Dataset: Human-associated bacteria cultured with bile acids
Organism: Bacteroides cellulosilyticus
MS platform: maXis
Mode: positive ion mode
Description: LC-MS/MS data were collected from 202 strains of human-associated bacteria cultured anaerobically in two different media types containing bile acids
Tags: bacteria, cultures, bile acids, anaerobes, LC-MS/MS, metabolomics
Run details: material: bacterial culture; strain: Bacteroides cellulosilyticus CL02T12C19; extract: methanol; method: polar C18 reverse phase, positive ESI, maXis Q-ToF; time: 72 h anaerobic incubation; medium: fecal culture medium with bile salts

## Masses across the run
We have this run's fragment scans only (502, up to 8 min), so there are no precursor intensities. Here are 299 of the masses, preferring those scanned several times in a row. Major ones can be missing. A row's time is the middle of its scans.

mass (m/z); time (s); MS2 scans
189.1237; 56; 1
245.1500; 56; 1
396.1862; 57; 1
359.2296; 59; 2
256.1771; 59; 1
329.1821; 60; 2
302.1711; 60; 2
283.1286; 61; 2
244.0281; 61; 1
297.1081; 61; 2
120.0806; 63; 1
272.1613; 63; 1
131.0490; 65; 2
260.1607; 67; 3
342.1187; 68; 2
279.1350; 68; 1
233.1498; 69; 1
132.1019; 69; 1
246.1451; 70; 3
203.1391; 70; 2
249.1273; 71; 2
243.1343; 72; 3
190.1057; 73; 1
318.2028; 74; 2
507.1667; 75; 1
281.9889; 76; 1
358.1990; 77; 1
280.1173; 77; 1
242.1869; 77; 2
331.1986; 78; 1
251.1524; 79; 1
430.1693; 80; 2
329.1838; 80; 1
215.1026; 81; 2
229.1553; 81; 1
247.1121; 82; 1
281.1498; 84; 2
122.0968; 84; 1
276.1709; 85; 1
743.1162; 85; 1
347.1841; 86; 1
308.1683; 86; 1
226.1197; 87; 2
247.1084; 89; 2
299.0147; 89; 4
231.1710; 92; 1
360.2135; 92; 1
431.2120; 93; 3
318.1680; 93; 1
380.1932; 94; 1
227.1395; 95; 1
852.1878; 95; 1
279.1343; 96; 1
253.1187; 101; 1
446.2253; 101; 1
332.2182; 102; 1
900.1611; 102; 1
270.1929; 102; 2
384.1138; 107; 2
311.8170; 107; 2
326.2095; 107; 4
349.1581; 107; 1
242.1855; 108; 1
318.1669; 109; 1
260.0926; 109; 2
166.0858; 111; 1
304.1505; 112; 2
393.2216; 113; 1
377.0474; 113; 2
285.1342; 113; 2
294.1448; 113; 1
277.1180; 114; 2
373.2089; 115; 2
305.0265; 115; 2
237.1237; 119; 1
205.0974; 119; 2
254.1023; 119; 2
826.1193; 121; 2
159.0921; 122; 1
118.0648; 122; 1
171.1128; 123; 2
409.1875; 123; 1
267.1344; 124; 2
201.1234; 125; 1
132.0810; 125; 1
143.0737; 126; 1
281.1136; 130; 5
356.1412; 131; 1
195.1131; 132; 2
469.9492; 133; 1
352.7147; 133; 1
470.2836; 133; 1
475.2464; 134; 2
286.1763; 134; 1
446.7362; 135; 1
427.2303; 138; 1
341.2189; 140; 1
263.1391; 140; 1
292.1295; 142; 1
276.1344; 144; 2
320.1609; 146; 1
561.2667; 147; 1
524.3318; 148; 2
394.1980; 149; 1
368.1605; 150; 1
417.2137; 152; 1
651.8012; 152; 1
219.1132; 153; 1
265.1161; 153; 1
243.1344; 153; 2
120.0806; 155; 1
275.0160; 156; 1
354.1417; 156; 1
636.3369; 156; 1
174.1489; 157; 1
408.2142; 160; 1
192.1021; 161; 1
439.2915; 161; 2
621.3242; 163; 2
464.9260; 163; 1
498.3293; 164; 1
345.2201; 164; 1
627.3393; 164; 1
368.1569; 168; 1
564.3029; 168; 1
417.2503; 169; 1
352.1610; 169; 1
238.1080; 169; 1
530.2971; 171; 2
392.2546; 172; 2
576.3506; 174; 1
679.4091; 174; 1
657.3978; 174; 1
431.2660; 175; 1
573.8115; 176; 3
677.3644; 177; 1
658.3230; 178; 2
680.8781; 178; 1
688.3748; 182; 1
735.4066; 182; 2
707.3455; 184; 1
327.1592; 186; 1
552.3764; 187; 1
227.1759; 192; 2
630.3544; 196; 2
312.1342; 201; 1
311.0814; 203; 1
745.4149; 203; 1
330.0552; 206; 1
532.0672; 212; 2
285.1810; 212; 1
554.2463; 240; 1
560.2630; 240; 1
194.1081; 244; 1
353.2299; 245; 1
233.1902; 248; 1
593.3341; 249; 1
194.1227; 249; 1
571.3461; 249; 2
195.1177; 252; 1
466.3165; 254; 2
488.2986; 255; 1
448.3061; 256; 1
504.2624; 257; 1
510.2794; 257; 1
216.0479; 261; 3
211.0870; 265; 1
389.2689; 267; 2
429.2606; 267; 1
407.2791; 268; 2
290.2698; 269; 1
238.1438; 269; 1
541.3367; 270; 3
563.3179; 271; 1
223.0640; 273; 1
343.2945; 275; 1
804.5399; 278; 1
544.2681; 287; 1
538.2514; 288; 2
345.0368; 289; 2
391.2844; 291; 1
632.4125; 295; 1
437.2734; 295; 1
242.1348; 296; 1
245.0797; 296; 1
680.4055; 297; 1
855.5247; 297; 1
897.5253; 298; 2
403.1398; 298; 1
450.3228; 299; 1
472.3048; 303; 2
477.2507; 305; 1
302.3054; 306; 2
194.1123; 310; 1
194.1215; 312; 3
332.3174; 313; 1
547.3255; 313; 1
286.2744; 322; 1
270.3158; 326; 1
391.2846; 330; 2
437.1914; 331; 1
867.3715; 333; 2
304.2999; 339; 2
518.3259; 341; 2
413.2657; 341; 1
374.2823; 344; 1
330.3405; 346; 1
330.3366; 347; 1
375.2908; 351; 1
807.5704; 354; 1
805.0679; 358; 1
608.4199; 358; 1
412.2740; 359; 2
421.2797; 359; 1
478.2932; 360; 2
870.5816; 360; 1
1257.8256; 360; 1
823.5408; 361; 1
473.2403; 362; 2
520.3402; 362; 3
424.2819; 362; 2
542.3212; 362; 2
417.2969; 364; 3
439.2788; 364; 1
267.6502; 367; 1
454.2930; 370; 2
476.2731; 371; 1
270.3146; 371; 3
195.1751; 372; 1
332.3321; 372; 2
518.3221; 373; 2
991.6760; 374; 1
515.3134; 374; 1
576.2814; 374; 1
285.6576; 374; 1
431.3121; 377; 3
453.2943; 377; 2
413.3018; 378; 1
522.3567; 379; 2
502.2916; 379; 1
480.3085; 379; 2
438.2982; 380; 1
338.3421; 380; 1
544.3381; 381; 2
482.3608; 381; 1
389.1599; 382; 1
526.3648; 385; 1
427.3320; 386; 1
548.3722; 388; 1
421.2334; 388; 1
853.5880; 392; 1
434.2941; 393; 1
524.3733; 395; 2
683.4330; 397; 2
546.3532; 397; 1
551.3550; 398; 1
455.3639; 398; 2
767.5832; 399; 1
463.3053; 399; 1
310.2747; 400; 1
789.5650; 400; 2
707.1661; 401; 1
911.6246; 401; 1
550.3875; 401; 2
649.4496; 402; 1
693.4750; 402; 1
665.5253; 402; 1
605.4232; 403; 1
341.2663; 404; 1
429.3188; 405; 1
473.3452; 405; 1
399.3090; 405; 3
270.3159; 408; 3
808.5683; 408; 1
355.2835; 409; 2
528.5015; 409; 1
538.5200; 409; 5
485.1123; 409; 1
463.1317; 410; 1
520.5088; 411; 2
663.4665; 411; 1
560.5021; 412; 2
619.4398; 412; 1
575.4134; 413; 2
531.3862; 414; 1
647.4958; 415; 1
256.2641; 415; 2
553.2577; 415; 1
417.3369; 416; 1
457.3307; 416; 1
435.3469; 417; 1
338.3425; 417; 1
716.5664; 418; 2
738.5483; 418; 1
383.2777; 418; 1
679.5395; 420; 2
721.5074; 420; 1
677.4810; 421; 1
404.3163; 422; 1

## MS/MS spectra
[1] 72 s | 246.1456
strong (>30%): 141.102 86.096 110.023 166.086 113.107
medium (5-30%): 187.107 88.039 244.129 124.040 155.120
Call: Tentatively Asn-Leu, CC(C)CC(NC(=O)C(N)CC(N)=O)C(=O)O or a related isomer (C10H19N3O4, [M+H]+).
Peaks: m/z 86.096 C5H12N+ | m/z 88.039 C3H6NO2+ | m/z 110.023 C5H4NO2+ | m/z 113.107 C6H13N2+ | m/z 124.040 C6H6NO2+ | m/z 141.102 C7H13N2O+ | m/z 166.086 C9H12NO2+ | m/z 187.107 C8H15N2O3+

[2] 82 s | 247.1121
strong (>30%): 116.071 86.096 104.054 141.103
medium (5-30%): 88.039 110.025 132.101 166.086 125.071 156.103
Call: Tentatively Methionylproline, CSCCC(N)C(=O)N1CCCC1C(=O)O or a related isomer (C10H18N2O3S, [M+H]+).
Peaks: m/z 86.096 C5H12N+ | m/z 88.039 C3H6NO2+ | m/z 116.071 C5H10NO2+ | m/z 125.071 C6H9N2O+ | m/z 132.101 C6H14NO2+ | m/z 166.086 C9H12NO2+

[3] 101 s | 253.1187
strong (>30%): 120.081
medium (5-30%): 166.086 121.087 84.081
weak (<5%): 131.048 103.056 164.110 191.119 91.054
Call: Tentatively Ser-phe, NC(CO)C(=O)NC(Cc1ccccc1)C(=O)O or a related isomer (C12H16N2O4, [M+H]+). Class: Carboxylic acids and derivatives.
Peaks: m/z 84.081 C5H10N+ | m/z 120.081 C8H10N+ | m/z 131.048 C9H7O+ | m/z 166.086 C9H12NO2+
Ranked candidates for C12H16N2O4 [M+H]+: Ser-phe, NC(CO)C(=O)NC(Cc1ccccc1)C(=O)O (0.34) | H-Phe-Ser-OH, NC(Cc1ccccc1)C(=O)NC(CO)C(=O)O (0.03) | other (0.63)

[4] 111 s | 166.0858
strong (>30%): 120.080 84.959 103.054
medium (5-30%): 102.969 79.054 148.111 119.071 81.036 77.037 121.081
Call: Likely Phenylalanine, NC(Cc1ccccc1)C(=O)O (C9H11NO2, [M+H]+). This scan alone may not settle the call.
Peaks: m/z 79.054 C6H7+ (piece *c1ccccc1) | m/z 103.054 C8H7+ | m/z 120.080 C8H10N+ phenylalanine immonium
Ranked candidates for C9H11NO2 [M+H]+: Phenylalanine, NC(Cc1ccccc1)C(=O)O (0.76) | other (0.24)

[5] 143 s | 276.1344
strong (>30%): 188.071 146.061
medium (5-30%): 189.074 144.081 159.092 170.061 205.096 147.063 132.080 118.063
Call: Likely Alanyl-tryptophan, CC(N)C(=O)NC(Cc1c[nH]c2ccccc12)C(=O)O or a close isomer (C14H17N3O3, [M+H]+).
Peaks: m/z 132.080 C9H10N+ | m/z 144.081 C10H10N+ | m/z 159.092 C10H11N2+ | m/z 188.071 C11H10NO2+ | m/z 205.096 C11H13N2O2+

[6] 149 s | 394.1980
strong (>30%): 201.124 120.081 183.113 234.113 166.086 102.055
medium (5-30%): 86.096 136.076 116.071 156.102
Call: Likely Glu-Val-Phe, CC(C)C(NC(=O)C(N)CCC(=O)O)C(=O)NC(Cc1ccccc1)C(=O)O or a close isomer (C19H27N3O6, [M+H]+).
Peaks: m/z 86.096 C5H12N+ | m/z 102.055 C4H8NO2+ | m/z 116.071 C5H10NO2+ | m/z 120.081 C8H10N+ | m/z 136.076 C8H10NO+ | m/z 156.102 C8H14NO2+ | m/z 166.086 C9H12NO2+ | m/z 183.113 C9H15N2O2+

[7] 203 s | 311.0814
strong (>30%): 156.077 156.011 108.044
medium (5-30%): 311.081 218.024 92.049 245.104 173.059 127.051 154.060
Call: Likely Sulfadimethoxine, COc1cc(NS(=O)(=O)c2ccc(N)cc2)nc(OC)n1 (C12H14N4O4S, [M+H]+).
Peaks: m/z 92.049 C6H6N+ (piece *c1ccc(N)cc1) | m/z 108.044 C6H6NO+ | m/z 154.060 C6H8N3O2+ (piece *Nc1cc(OC)nc(OC)n1) | m/z 156.011 C6H6NO2S+ (piece *S(=O)(=O)c1ccc(N)cc1) | m/z 156.077 C6H10N3O2+ (piece *Nc1cc(OC)nc(OC)n1) | m/z 311.081 C12H15N4O4S+ precursor
Ranked candidates for C12H14N4O4S [M+H]+: Sulfadimethoxine, COc1cc(NS(=O)(=O)c2ccc(N)cc2)nc(OC)n1 (0.77) | sulphamoprine, COc1cc(OC)nc(NS(=O)(=O)c2ccc(N)cc2)n1 (0.09) | Sulfadoxine, COc1ncnc(NS(=O)(=O)c2ccc(N)cc2)c1OC (0.05) | other (0.09)

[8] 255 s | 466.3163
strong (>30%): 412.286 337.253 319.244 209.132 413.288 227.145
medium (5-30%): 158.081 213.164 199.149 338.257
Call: Putatively glycocholic acid (C26H43NO6, [M+H]+): CC(CCC(O)=NCC(=O)O)C1CCC2C3C(O)CC4CC(O)CCC4(C)C3CC(O)C12C.
Peaks: m/z 158.081 C7H12NO3+ (piece *C(C)CCC(O)=NCC(=O)O) | m/z 209.132 C16H17+ | m/z 213.164 C16H21+ | m/z 337.253 C24H33O+ | m/z 412.286 C26H38NO3+

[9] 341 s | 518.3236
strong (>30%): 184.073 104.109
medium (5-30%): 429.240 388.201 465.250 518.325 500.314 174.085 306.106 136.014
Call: A weak lead: LPC 18:3, C26H48NO7P, [M+H]+.
Peaks: m/z 184.073 C5H15NO4P+ | m/z 388.201 C19H33O6P+• | m/z 429.240 C22H38O6P+ | m/z 500.314 C26H47NO6P+ | m/z 518.325 C26H49NO7P+ precursor

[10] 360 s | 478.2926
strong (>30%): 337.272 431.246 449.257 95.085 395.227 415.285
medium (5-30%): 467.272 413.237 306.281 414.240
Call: [M+H]+ of LPE 18:2, C23H44NO7P (rule-based lipid annotation).
Peaks: m/z 95.085 C7H11+ | m/z 337.272 C21H37O3+ | m/z 414.240 C21H37NO5P+

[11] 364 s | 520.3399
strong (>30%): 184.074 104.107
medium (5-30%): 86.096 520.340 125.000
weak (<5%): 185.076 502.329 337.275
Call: Level 3: LPC 18:2 | C26H50NO7P | [M+H]+.
Peaks: m/z 86.096 C5H12N+ | m/z 104.107 C5H14NO+ | m/z 125.000 C2H6O4P+ | m/z 184.074 C5H15NO4P+ | m/z 520.340 C26H51NO7P+ precursor

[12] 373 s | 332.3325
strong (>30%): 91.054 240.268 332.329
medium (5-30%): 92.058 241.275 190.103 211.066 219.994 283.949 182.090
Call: Likely Benzyl-dimethyl-tetradecylammonium, CCCCCCCCCCCCCC[N+](C)(C)Cc1ccccc1 or a close isomer (C23H42N, [M]+). This scan alone may not settle the call.
Peaks: m/z 91.054 C7H7+ | m/z 240.268 C16H34N+ | m/z 332.329 C23H42N+ precursor
Ranked candidates for C23H42N [M]+: Benzyl-dimethyl-tetradecylammonium, CCCCCCCCCCCCCC[N+](C)(C)Cc1ccccc1 (0.35) | benzyl-dodecyl-methyl-propylazanium, CCCCCCCCCCCC[N+](C)(CCC)Cc1ccccc1 (0.03) | other (0.62)

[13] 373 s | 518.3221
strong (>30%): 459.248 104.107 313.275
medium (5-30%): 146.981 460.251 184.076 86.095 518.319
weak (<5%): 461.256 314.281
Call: [M+Na]+ of C24H50NO7P. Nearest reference: LPC 16:0; the fit is partial.
Peaks: m/z 104.107 C5H14NO+ | m/z 146.981 C2H5NaO4P+ | m/z 313.275 C22H35N+• | m/z 459.248 C21H41NaO7P+ | m/z 518.319 C24H50NNaO7P+ precursor

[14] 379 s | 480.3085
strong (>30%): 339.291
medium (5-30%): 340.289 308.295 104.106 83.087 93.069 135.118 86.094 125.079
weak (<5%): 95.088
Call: Fragments are those of a lysophosphatidylethanolamine. Mass fits LPE 18:1, C23H46NO7P, as [M+H]+.
Peaks: m/z 93.069 C7H9+ | m/z 308.295 C20H38NO+

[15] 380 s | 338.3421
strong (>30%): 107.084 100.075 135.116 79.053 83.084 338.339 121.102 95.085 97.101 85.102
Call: A weak lead: FA 22:1 amide, C22H43NO, [M+H]+.
Peaks: m/z 79.053 C6H7+ | m/z 83.084 C6H11+ | m/z 85.102 C6H13+ | m/z 95.085 C7H11+ | m/z 97.101 C7H13+ | m/z 100.075 C5H10NO+ | m/z 107.084 C8H11+ | m/z 121.102 C9H13+ | m/z 135.116 C10H15+ | m/z 338.339 C22H44NO+ precursor

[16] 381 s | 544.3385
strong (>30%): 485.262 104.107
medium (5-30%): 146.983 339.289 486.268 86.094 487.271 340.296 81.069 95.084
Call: C26H52NO7P, [M+Na]+: LPC 18:1 or an isomer (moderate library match).
Peaks: m/z 81.069 C6H9+ | m/z 95.084 C7H11+ | m/z 104.107 C5H14NO+ | m/z 146.983 C4H4O4P+ | m/z 339.289 C21H39O3+ | m/z 485.262 C23H43NaO7P+

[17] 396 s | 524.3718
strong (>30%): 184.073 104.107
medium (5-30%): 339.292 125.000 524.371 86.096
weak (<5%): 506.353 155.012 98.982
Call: Lipid: LPC 18:0 (C26H54NO7P, [M+H]+). Branching and the place of the chain on the backbone are not determined.
Peaks: m/z 86.096 C5H12N+ | m/z 104.107 C5H14NO+ | m/z 125.000 C2H6O4P+ | m/z 184.073 C5H15NO4P+ | m/z 339.292 C24H37N+• | m/z 524.371 C26H55NO7P+ precursor

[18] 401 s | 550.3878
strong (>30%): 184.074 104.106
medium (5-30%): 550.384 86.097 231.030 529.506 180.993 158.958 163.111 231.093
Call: Level 3: LPC 20:1 | C28H56NO7P | [M+H]+.
Peaks: m/z 86.097 C5H12N+ | m/z 104.106 C5H14NO+ | m/z 163.111 C11H15O+ | m/z 184.074 C5H15NO4P+ | m/z 550.384 C28H57NO7P+ precursor

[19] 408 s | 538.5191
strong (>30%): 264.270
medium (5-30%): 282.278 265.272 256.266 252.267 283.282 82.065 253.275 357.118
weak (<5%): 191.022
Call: Cer 18:1;O2/16:0, C34H67NO3, [M+H]+; ceramide by its class-specific fragments.
Peaks: m/z 82.065 C5H8N+ | m/z 252.267 C17H34N+ | m/z 282.278 C18H36NO+

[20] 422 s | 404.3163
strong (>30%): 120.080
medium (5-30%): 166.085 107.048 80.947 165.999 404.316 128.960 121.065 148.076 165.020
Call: Likely Phe-C16:0, CCCCCCCCCCCCCCCC(=O)NC(Cc1ccccc1)C(=O)O or a close isomer (C25H41NO3, [M+H]+). Class: Carboxylic acids and derivatives.
Peaks: m/z 107.048 C7H7O+ | m/z 120.080 C8H10N+ | m/z 121.065 C8H9O+ | m/z 404.316 C25H42NO3+ precursor
Ranked candidates for C25H41NO3 [M+H]+: Phe-C16:0, CCCCCCCCCCCCCCCC(=O)NC(Cc1ccccc1)C(=O)O (0.45) | PABA-C18:0, CCCCCCCCCCCCCCCCCC(=O)Nc1ccc(C(=O)O)cc1 (0.07) | other (0.48)

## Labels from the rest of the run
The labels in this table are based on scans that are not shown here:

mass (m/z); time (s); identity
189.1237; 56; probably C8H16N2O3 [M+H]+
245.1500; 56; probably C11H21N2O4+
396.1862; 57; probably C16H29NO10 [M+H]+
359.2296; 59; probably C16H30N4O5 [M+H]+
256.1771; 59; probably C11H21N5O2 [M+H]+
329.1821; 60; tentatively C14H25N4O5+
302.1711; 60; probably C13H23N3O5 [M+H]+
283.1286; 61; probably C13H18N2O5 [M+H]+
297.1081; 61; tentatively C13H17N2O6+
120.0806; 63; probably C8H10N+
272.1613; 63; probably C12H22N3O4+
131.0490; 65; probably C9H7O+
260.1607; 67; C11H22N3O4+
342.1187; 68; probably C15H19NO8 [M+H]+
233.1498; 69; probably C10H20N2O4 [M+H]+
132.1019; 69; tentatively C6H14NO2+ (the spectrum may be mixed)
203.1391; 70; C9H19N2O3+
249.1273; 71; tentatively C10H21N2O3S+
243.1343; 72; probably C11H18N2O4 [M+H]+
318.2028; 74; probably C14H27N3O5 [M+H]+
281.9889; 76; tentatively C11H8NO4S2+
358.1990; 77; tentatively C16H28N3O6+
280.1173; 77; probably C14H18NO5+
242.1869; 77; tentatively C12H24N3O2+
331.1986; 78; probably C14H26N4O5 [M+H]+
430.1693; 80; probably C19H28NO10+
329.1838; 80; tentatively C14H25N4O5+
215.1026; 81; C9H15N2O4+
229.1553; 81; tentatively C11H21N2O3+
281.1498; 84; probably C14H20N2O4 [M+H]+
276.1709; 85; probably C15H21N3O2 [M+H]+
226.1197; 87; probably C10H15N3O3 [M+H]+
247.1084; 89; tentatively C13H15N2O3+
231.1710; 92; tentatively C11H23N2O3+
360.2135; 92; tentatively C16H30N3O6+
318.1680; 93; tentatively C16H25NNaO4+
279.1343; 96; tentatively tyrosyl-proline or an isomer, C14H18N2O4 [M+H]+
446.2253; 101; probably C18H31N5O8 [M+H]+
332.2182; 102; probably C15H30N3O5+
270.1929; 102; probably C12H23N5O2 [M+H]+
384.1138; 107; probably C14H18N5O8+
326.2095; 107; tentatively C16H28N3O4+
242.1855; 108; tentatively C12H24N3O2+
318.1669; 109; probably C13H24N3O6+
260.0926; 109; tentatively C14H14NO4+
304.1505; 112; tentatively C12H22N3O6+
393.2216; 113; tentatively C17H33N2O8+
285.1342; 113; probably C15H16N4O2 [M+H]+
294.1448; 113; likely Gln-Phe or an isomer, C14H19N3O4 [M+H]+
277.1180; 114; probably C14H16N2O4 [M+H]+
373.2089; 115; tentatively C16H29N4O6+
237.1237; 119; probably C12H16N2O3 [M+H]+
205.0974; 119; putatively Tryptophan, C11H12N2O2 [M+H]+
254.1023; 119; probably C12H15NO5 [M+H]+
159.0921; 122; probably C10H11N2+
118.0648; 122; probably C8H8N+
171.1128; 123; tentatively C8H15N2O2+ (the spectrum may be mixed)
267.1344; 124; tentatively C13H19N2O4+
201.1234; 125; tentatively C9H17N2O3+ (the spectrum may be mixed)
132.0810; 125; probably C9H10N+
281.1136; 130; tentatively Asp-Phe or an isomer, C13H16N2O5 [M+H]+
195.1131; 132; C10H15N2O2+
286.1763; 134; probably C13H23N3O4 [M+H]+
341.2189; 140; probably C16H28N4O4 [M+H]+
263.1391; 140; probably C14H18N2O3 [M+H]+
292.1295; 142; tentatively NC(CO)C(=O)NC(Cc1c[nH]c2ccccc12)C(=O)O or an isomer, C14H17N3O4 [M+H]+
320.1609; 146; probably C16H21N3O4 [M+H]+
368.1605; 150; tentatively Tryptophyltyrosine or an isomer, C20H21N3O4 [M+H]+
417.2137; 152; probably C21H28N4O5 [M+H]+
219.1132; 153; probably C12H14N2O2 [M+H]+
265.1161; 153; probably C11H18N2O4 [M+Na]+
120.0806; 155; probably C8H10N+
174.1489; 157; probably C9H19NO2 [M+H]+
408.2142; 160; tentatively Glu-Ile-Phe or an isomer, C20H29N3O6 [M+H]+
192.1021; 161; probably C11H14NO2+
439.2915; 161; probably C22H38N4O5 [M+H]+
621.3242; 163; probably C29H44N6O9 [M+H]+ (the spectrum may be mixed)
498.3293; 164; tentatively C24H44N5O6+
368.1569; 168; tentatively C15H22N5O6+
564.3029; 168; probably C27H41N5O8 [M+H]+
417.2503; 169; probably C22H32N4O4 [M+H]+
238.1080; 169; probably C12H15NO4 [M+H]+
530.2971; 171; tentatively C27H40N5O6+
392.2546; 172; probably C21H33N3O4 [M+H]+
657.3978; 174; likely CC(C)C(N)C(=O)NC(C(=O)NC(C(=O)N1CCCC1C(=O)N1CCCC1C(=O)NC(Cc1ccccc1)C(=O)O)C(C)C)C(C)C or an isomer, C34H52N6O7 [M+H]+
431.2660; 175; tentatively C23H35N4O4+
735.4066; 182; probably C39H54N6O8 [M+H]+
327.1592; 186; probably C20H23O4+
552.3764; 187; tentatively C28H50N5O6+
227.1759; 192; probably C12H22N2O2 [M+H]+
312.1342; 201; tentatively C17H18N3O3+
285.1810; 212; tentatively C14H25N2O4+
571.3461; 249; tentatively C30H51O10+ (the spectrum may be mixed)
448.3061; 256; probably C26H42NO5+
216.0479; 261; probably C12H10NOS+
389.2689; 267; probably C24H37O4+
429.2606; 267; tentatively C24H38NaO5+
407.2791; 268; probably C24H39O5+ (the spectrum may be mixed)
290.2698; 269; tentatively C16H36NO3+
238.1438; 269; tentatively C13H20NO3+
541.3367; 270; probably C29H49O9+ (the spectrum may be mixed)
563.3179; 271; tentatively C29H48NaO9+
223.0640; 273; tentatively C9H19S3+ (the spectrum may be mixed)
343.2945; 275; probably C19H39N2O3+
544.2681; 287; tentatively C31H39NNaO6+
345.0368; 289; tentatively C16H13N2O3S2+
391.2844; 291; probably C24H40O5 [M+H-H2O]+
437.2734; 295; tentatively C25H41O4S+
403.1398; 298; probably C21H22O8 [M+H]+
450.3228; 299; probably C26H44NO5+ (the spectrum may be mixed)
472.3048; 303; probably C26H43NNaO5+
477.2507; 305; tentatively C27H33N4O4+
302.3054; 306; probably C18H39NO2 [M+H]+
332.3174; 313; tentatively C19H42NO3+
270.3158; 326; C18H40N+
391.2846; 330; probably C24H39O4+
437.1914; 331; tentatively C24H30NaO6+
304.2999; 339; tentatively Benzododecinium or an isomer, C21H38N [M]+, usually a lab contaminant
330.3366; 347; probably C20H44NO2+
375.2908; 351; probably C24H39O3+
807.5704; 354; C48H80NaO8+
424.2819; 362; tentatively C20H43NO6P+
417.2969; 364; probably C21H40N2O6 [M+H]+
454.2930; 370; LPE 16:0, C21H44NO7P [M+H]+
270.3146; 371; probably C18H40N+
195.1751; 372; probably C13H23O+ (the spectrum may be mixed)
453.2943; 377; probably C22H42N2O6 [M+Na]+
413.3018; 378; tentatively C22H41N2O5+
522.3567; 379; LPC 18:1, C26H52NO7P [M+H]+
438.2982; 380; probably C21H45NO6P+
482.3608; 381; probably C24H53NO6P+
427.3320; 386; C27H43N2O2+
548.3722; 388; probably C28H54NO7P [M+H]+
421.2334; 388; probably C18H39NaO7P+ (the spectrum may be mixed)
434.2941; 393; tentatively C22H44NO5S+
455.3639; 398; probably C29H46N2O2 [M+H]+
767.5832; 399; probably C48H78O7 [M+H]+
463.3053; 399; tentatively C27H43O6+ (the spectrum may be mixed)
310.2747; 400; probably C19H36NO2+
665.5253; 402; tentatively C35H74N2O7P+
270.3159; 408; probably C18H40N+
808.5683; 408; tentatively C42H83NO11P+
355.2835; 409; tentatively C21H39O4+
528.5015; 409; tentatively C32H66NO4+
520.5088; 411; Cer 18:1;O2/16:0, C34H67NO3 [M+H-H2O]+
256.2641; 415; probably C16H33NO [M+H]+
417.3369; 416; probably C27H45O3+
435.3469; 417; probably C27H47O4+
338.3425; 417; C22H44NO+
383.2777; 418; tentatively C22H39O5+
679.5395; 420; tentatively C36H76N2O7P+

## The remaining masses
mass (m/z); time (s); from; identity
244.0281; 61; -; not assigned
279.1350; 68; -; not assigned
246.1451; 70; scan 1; tentatively Asn-Leu or an isomer, C10H19N3O4 [M+H]+
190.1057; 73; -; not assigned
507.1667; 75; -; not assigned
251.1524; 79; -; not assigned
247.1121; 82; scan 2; tentatively Methionylproline or an isomer, C10H18N2O3S [M+H]+
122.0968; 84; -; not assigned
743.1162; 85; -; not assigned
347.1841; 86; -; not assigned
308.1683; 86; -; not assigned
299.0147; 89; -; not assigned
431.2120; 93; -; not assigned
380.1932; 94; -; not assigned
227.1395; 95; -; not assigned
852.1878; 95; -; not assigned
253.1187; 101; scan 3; tentatively Ser-phe or an isomer, C12H16N2O4 [M+H]+
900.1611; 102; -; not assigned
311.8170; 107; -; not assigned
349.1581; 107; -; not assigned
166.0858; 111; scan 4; likely Phenylalanine, C9H11NO2 [M+H]+
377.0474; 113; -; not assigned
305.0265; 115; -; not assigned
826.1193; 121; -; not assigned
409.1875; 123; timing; probably [2M+H]+ of the molecule that gives 205.0974 (putatively Tryptophan)
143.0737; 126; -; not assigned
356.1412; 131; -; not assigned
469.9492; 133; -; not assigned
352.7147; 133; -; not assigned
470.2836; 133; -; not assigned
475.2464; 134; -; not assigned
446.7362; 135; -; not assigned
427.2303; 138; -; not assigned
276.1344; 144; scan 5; likely Alanyl-tryptophan or an isomer, C14H17N3O3 [M+H]+
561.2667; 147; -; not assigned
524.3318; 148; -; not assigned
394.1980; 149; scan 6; likely Glu-Val-Phe or an isomer, C19H27N3O6 [M+H]+
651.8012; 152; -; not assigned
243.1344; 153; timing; probably [M+H]+ of the molecule that gives 265.1161 (C11H18N2O4)
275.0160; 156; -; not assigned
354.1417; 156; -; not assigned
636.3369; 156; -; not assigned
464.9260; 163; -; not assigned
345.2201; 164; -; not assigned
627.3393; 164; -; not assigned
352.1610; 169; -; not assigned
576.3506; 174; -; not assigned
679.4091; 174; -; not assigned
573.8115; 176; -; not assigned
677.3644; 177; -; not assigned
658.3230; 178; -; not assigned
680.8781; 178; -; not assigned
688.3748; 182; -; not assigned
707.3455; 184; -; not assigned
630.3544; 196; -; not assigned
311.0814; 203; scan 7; likely Sulfadimethoxine, C12H14N4O4S [M+H]+, often an added standard
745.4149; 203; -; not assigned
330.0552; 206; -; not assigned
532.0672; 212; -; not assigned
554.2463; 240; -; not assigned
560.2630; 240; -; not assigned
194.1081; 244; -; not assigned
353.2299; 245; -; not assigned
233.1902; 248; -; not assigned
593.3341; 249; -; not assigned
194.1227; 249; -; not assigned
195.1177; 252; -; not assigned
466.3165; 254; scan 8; putatively glycocholic acid, C26H43NO6 [M+H]+
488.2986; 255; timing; probably [M+Na]+ of the molecule that gives 466.3165 (putatively glycocholic acid)
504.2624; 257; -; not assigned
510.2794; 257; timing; probably [M+2Na-H]+ of the molecule that gives 466.3165 (putatively glycocholic acid)
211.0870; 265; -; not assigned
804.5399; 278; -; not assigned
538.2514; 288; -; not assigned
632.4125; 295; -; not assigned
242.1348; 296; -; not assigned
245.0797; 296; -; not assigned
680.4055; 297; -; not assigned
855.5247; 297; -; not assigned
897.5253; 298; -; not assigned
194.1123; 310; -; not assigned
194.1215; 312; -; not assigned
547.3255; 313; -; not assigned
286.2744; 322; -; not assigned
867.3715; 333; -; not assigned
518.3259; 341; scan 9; tentatively LPC 18:3, C26H48NO7P [M+H]+
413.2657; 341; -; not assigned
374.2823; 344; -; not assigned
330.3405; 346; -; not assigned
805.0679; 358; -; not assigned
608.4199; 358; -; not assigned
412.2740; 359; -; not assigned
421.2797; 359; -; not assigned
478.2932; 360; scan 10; LPE 18:2, C23H44NO7P [M+H]+
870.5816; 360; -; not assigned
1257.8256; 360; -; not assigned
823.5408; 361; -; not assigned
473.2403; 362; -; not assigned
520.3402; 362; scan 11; LPC 18:2, C26H50NO7P [M+H]+
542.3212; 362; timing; probably [M+Na]+ of the molecule that gives 520.3402 (LPC 18:2)
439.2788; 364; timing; probably [M+Na]+ of the molecule that gives 417.2969 (C21H40N2O6)
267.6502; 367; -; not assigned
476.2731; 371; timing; probably [M+Na]+ of the molecule that gives 454.2930 (LPE 16:0)
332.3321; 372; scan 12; likely Benzyl-dimethyl-tetradecylammonium or an isomer, C23H42N [M]+, usually a lab contaminant
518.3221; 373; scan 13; tentatively LPC 16:0 or an isomer, C24H50NO7P [M+Na]+
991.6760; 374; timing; probably [2M+H]+ of the molecule that gives 518.3221 (tentatively LPC 16:0 or an isomer)
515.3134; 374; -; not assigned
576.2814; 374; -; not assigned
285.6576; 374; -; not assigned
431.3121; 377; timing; probably [M+H]+ of the molecule that gives 453.2943 (C22H42N2O6)
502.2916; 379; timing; probably [M+Na]+ of the molecule that gives 480.3085 (LPE 18:1)
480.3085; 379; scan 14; LPE 18:1, C23H46NO7P [M+H]+
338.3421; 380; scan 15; tentatively FA 22:1 amide, C22H43NO [M+H]+, usually a lab contaminant
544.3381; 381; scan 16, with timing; probably [M+Na]+ of the molecule that gives 522.3567 (LPC 18:1)
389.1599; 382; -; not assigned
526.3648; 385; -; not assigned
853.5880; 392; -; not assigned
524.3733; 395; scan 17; LPC 18:0, C26H54NO7P [M+H]+
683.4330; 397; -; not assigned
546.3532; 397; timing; probably [M+Na]+ of the molecule that gives 524.3733 (LPC 18:0)
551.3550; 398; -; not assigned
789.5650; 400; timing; probably [M+Na]+ of the molecule that gives 767.5832 (C48H78O7)
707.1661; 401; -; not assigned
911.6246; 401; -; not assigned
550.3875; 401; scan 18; LPC 20:1, C28H56NO7P [M+H]+
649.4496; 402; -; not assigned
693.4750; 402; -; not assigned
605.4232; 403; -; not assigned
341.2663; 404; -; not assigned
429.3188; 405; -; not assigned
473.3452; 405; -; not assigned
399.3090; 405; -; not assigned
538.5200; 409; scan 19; Cer 18:1;O2/16:0, C34H67NO3 [M+H]+
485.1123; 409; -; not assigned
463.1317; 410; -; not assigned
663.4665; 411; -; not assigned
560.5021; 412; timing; probably [M+Na]+ of the molecule that gives 538.5200 (Cer 18:1;O2/16:0)
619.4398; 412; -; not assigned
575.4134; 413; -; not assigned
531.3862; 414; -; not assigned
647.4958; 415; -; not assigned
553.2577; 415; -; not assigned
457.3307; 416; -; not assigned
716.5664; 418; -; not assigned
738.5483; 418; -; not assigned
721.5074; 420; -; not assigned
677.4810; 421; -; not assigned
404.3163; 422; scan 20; likely Phe-C16:0 or an isomer, C25H41NO3 [M+H]+

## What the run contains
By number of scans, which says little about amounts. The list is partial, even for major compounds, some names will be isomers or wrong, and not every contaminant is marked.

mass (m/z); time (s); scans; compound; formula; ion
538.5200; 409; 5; Cer 18:1;O2/16:0; C34H67NO3; [M+H]+
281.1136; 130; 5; tentatively Asp-Phe or an isomer; C13H16N2O5; [M+H]+
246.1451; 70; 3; tentatively Asn-Leu or an isomer; C10H19N3O4; [M+H]+
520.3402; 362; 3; LPC 18:2; C26H50NO7P; [M+H]+
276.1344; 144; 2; likely Alanyl-tryptophan or an isomer; C14H17N3O3; [M+H]+
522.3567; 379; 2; LPC 18:1; C26H52NO7P; [M+H]+
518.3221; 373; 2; tentatively LPC 16:0 or an isomer; C24H50NO7P; [M+Na]+
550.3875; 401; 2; LPC 20:1; C28H56NO7P; [M+H]+
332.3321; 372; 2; likely Benzyl-dimethyl-tetradecylammonium or an isomer, usually a lab contaminant; C23H42N; [M]+
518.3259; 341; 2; tentatively LPC 18:3; C26H48NO7P; [M+H]+
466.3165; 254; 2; putatively glycocholic acid; C26H43NO6; [M+H]+
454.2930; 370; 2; LPE 16:0; C21H44NO7P; [M+H]+
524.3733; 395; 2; LPC 18:0; C26H54NO7P; [M+H]+
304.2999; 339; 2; tentatively Benzododecinium or an isomer, usually a lab contaminant; C21H38N; [M]+
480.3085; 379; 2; LPE 18:1; C23H46NO7P; [M+H]+
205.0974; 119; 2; putatively Tryptophan; C11H12N2O2; [M+H]+
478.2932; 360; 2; LPE 18:2; C23H44NO7P; [M+H]+
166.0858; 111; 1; likely Phenylalanine; C9H11NO2; [M+H]+
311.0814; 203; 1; likely Sulfadimethoxine, often an added standard; C12H14N4O4S; [M+H]+
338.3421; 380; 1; tentatively FA 22:1 amide, usually a lab contaminant; C22H43NO; [M+H]+
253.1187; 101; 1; tentatively Ser-phe or an isomer; C12H16N2O4; [M+H]+
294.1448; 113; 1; likely Gln-Phe or an isomer; C14H19N3O4; [M+H]+
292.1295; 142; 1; tentatively NC(CO)C(=O)NC(Cc1c[nH]c2ccccc12)C(=O)O or an isomer; C14H17N3O4; [M+H]+
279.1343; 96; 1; tentatively tyrosyl-proline or an isomer; C14H18N2O4; [M+H]+
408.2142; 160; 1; tentatively Glu-Ile-Phe or an isomer; C20H29N3O6; [M+H]+
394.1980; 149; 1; likely Glu-Val-Phe or an isomer; C19H27N3O6; [M+H]+
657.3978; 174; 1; likely CC(C)C(N)C(=O)NC(C(=O)NC(C(=O)N1CCCC1C(=O)N1CCCC1C(=O)NC(Cc1ccccc1)C(=O)O)C(C)C)C(C)C or an isomer; C34H52N6O7; [M+H]+
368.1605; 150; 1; tentatively Tryptophyltyrosine or an isomer; C20H21N3O4; [M+H]+
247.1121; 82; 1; tentatively Methionylproline or an isomer; C10H18N2O3S; [M+H]+
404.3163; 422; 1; likely Phe-C16:0 or an isomer; C25H41NO3; [M+H]+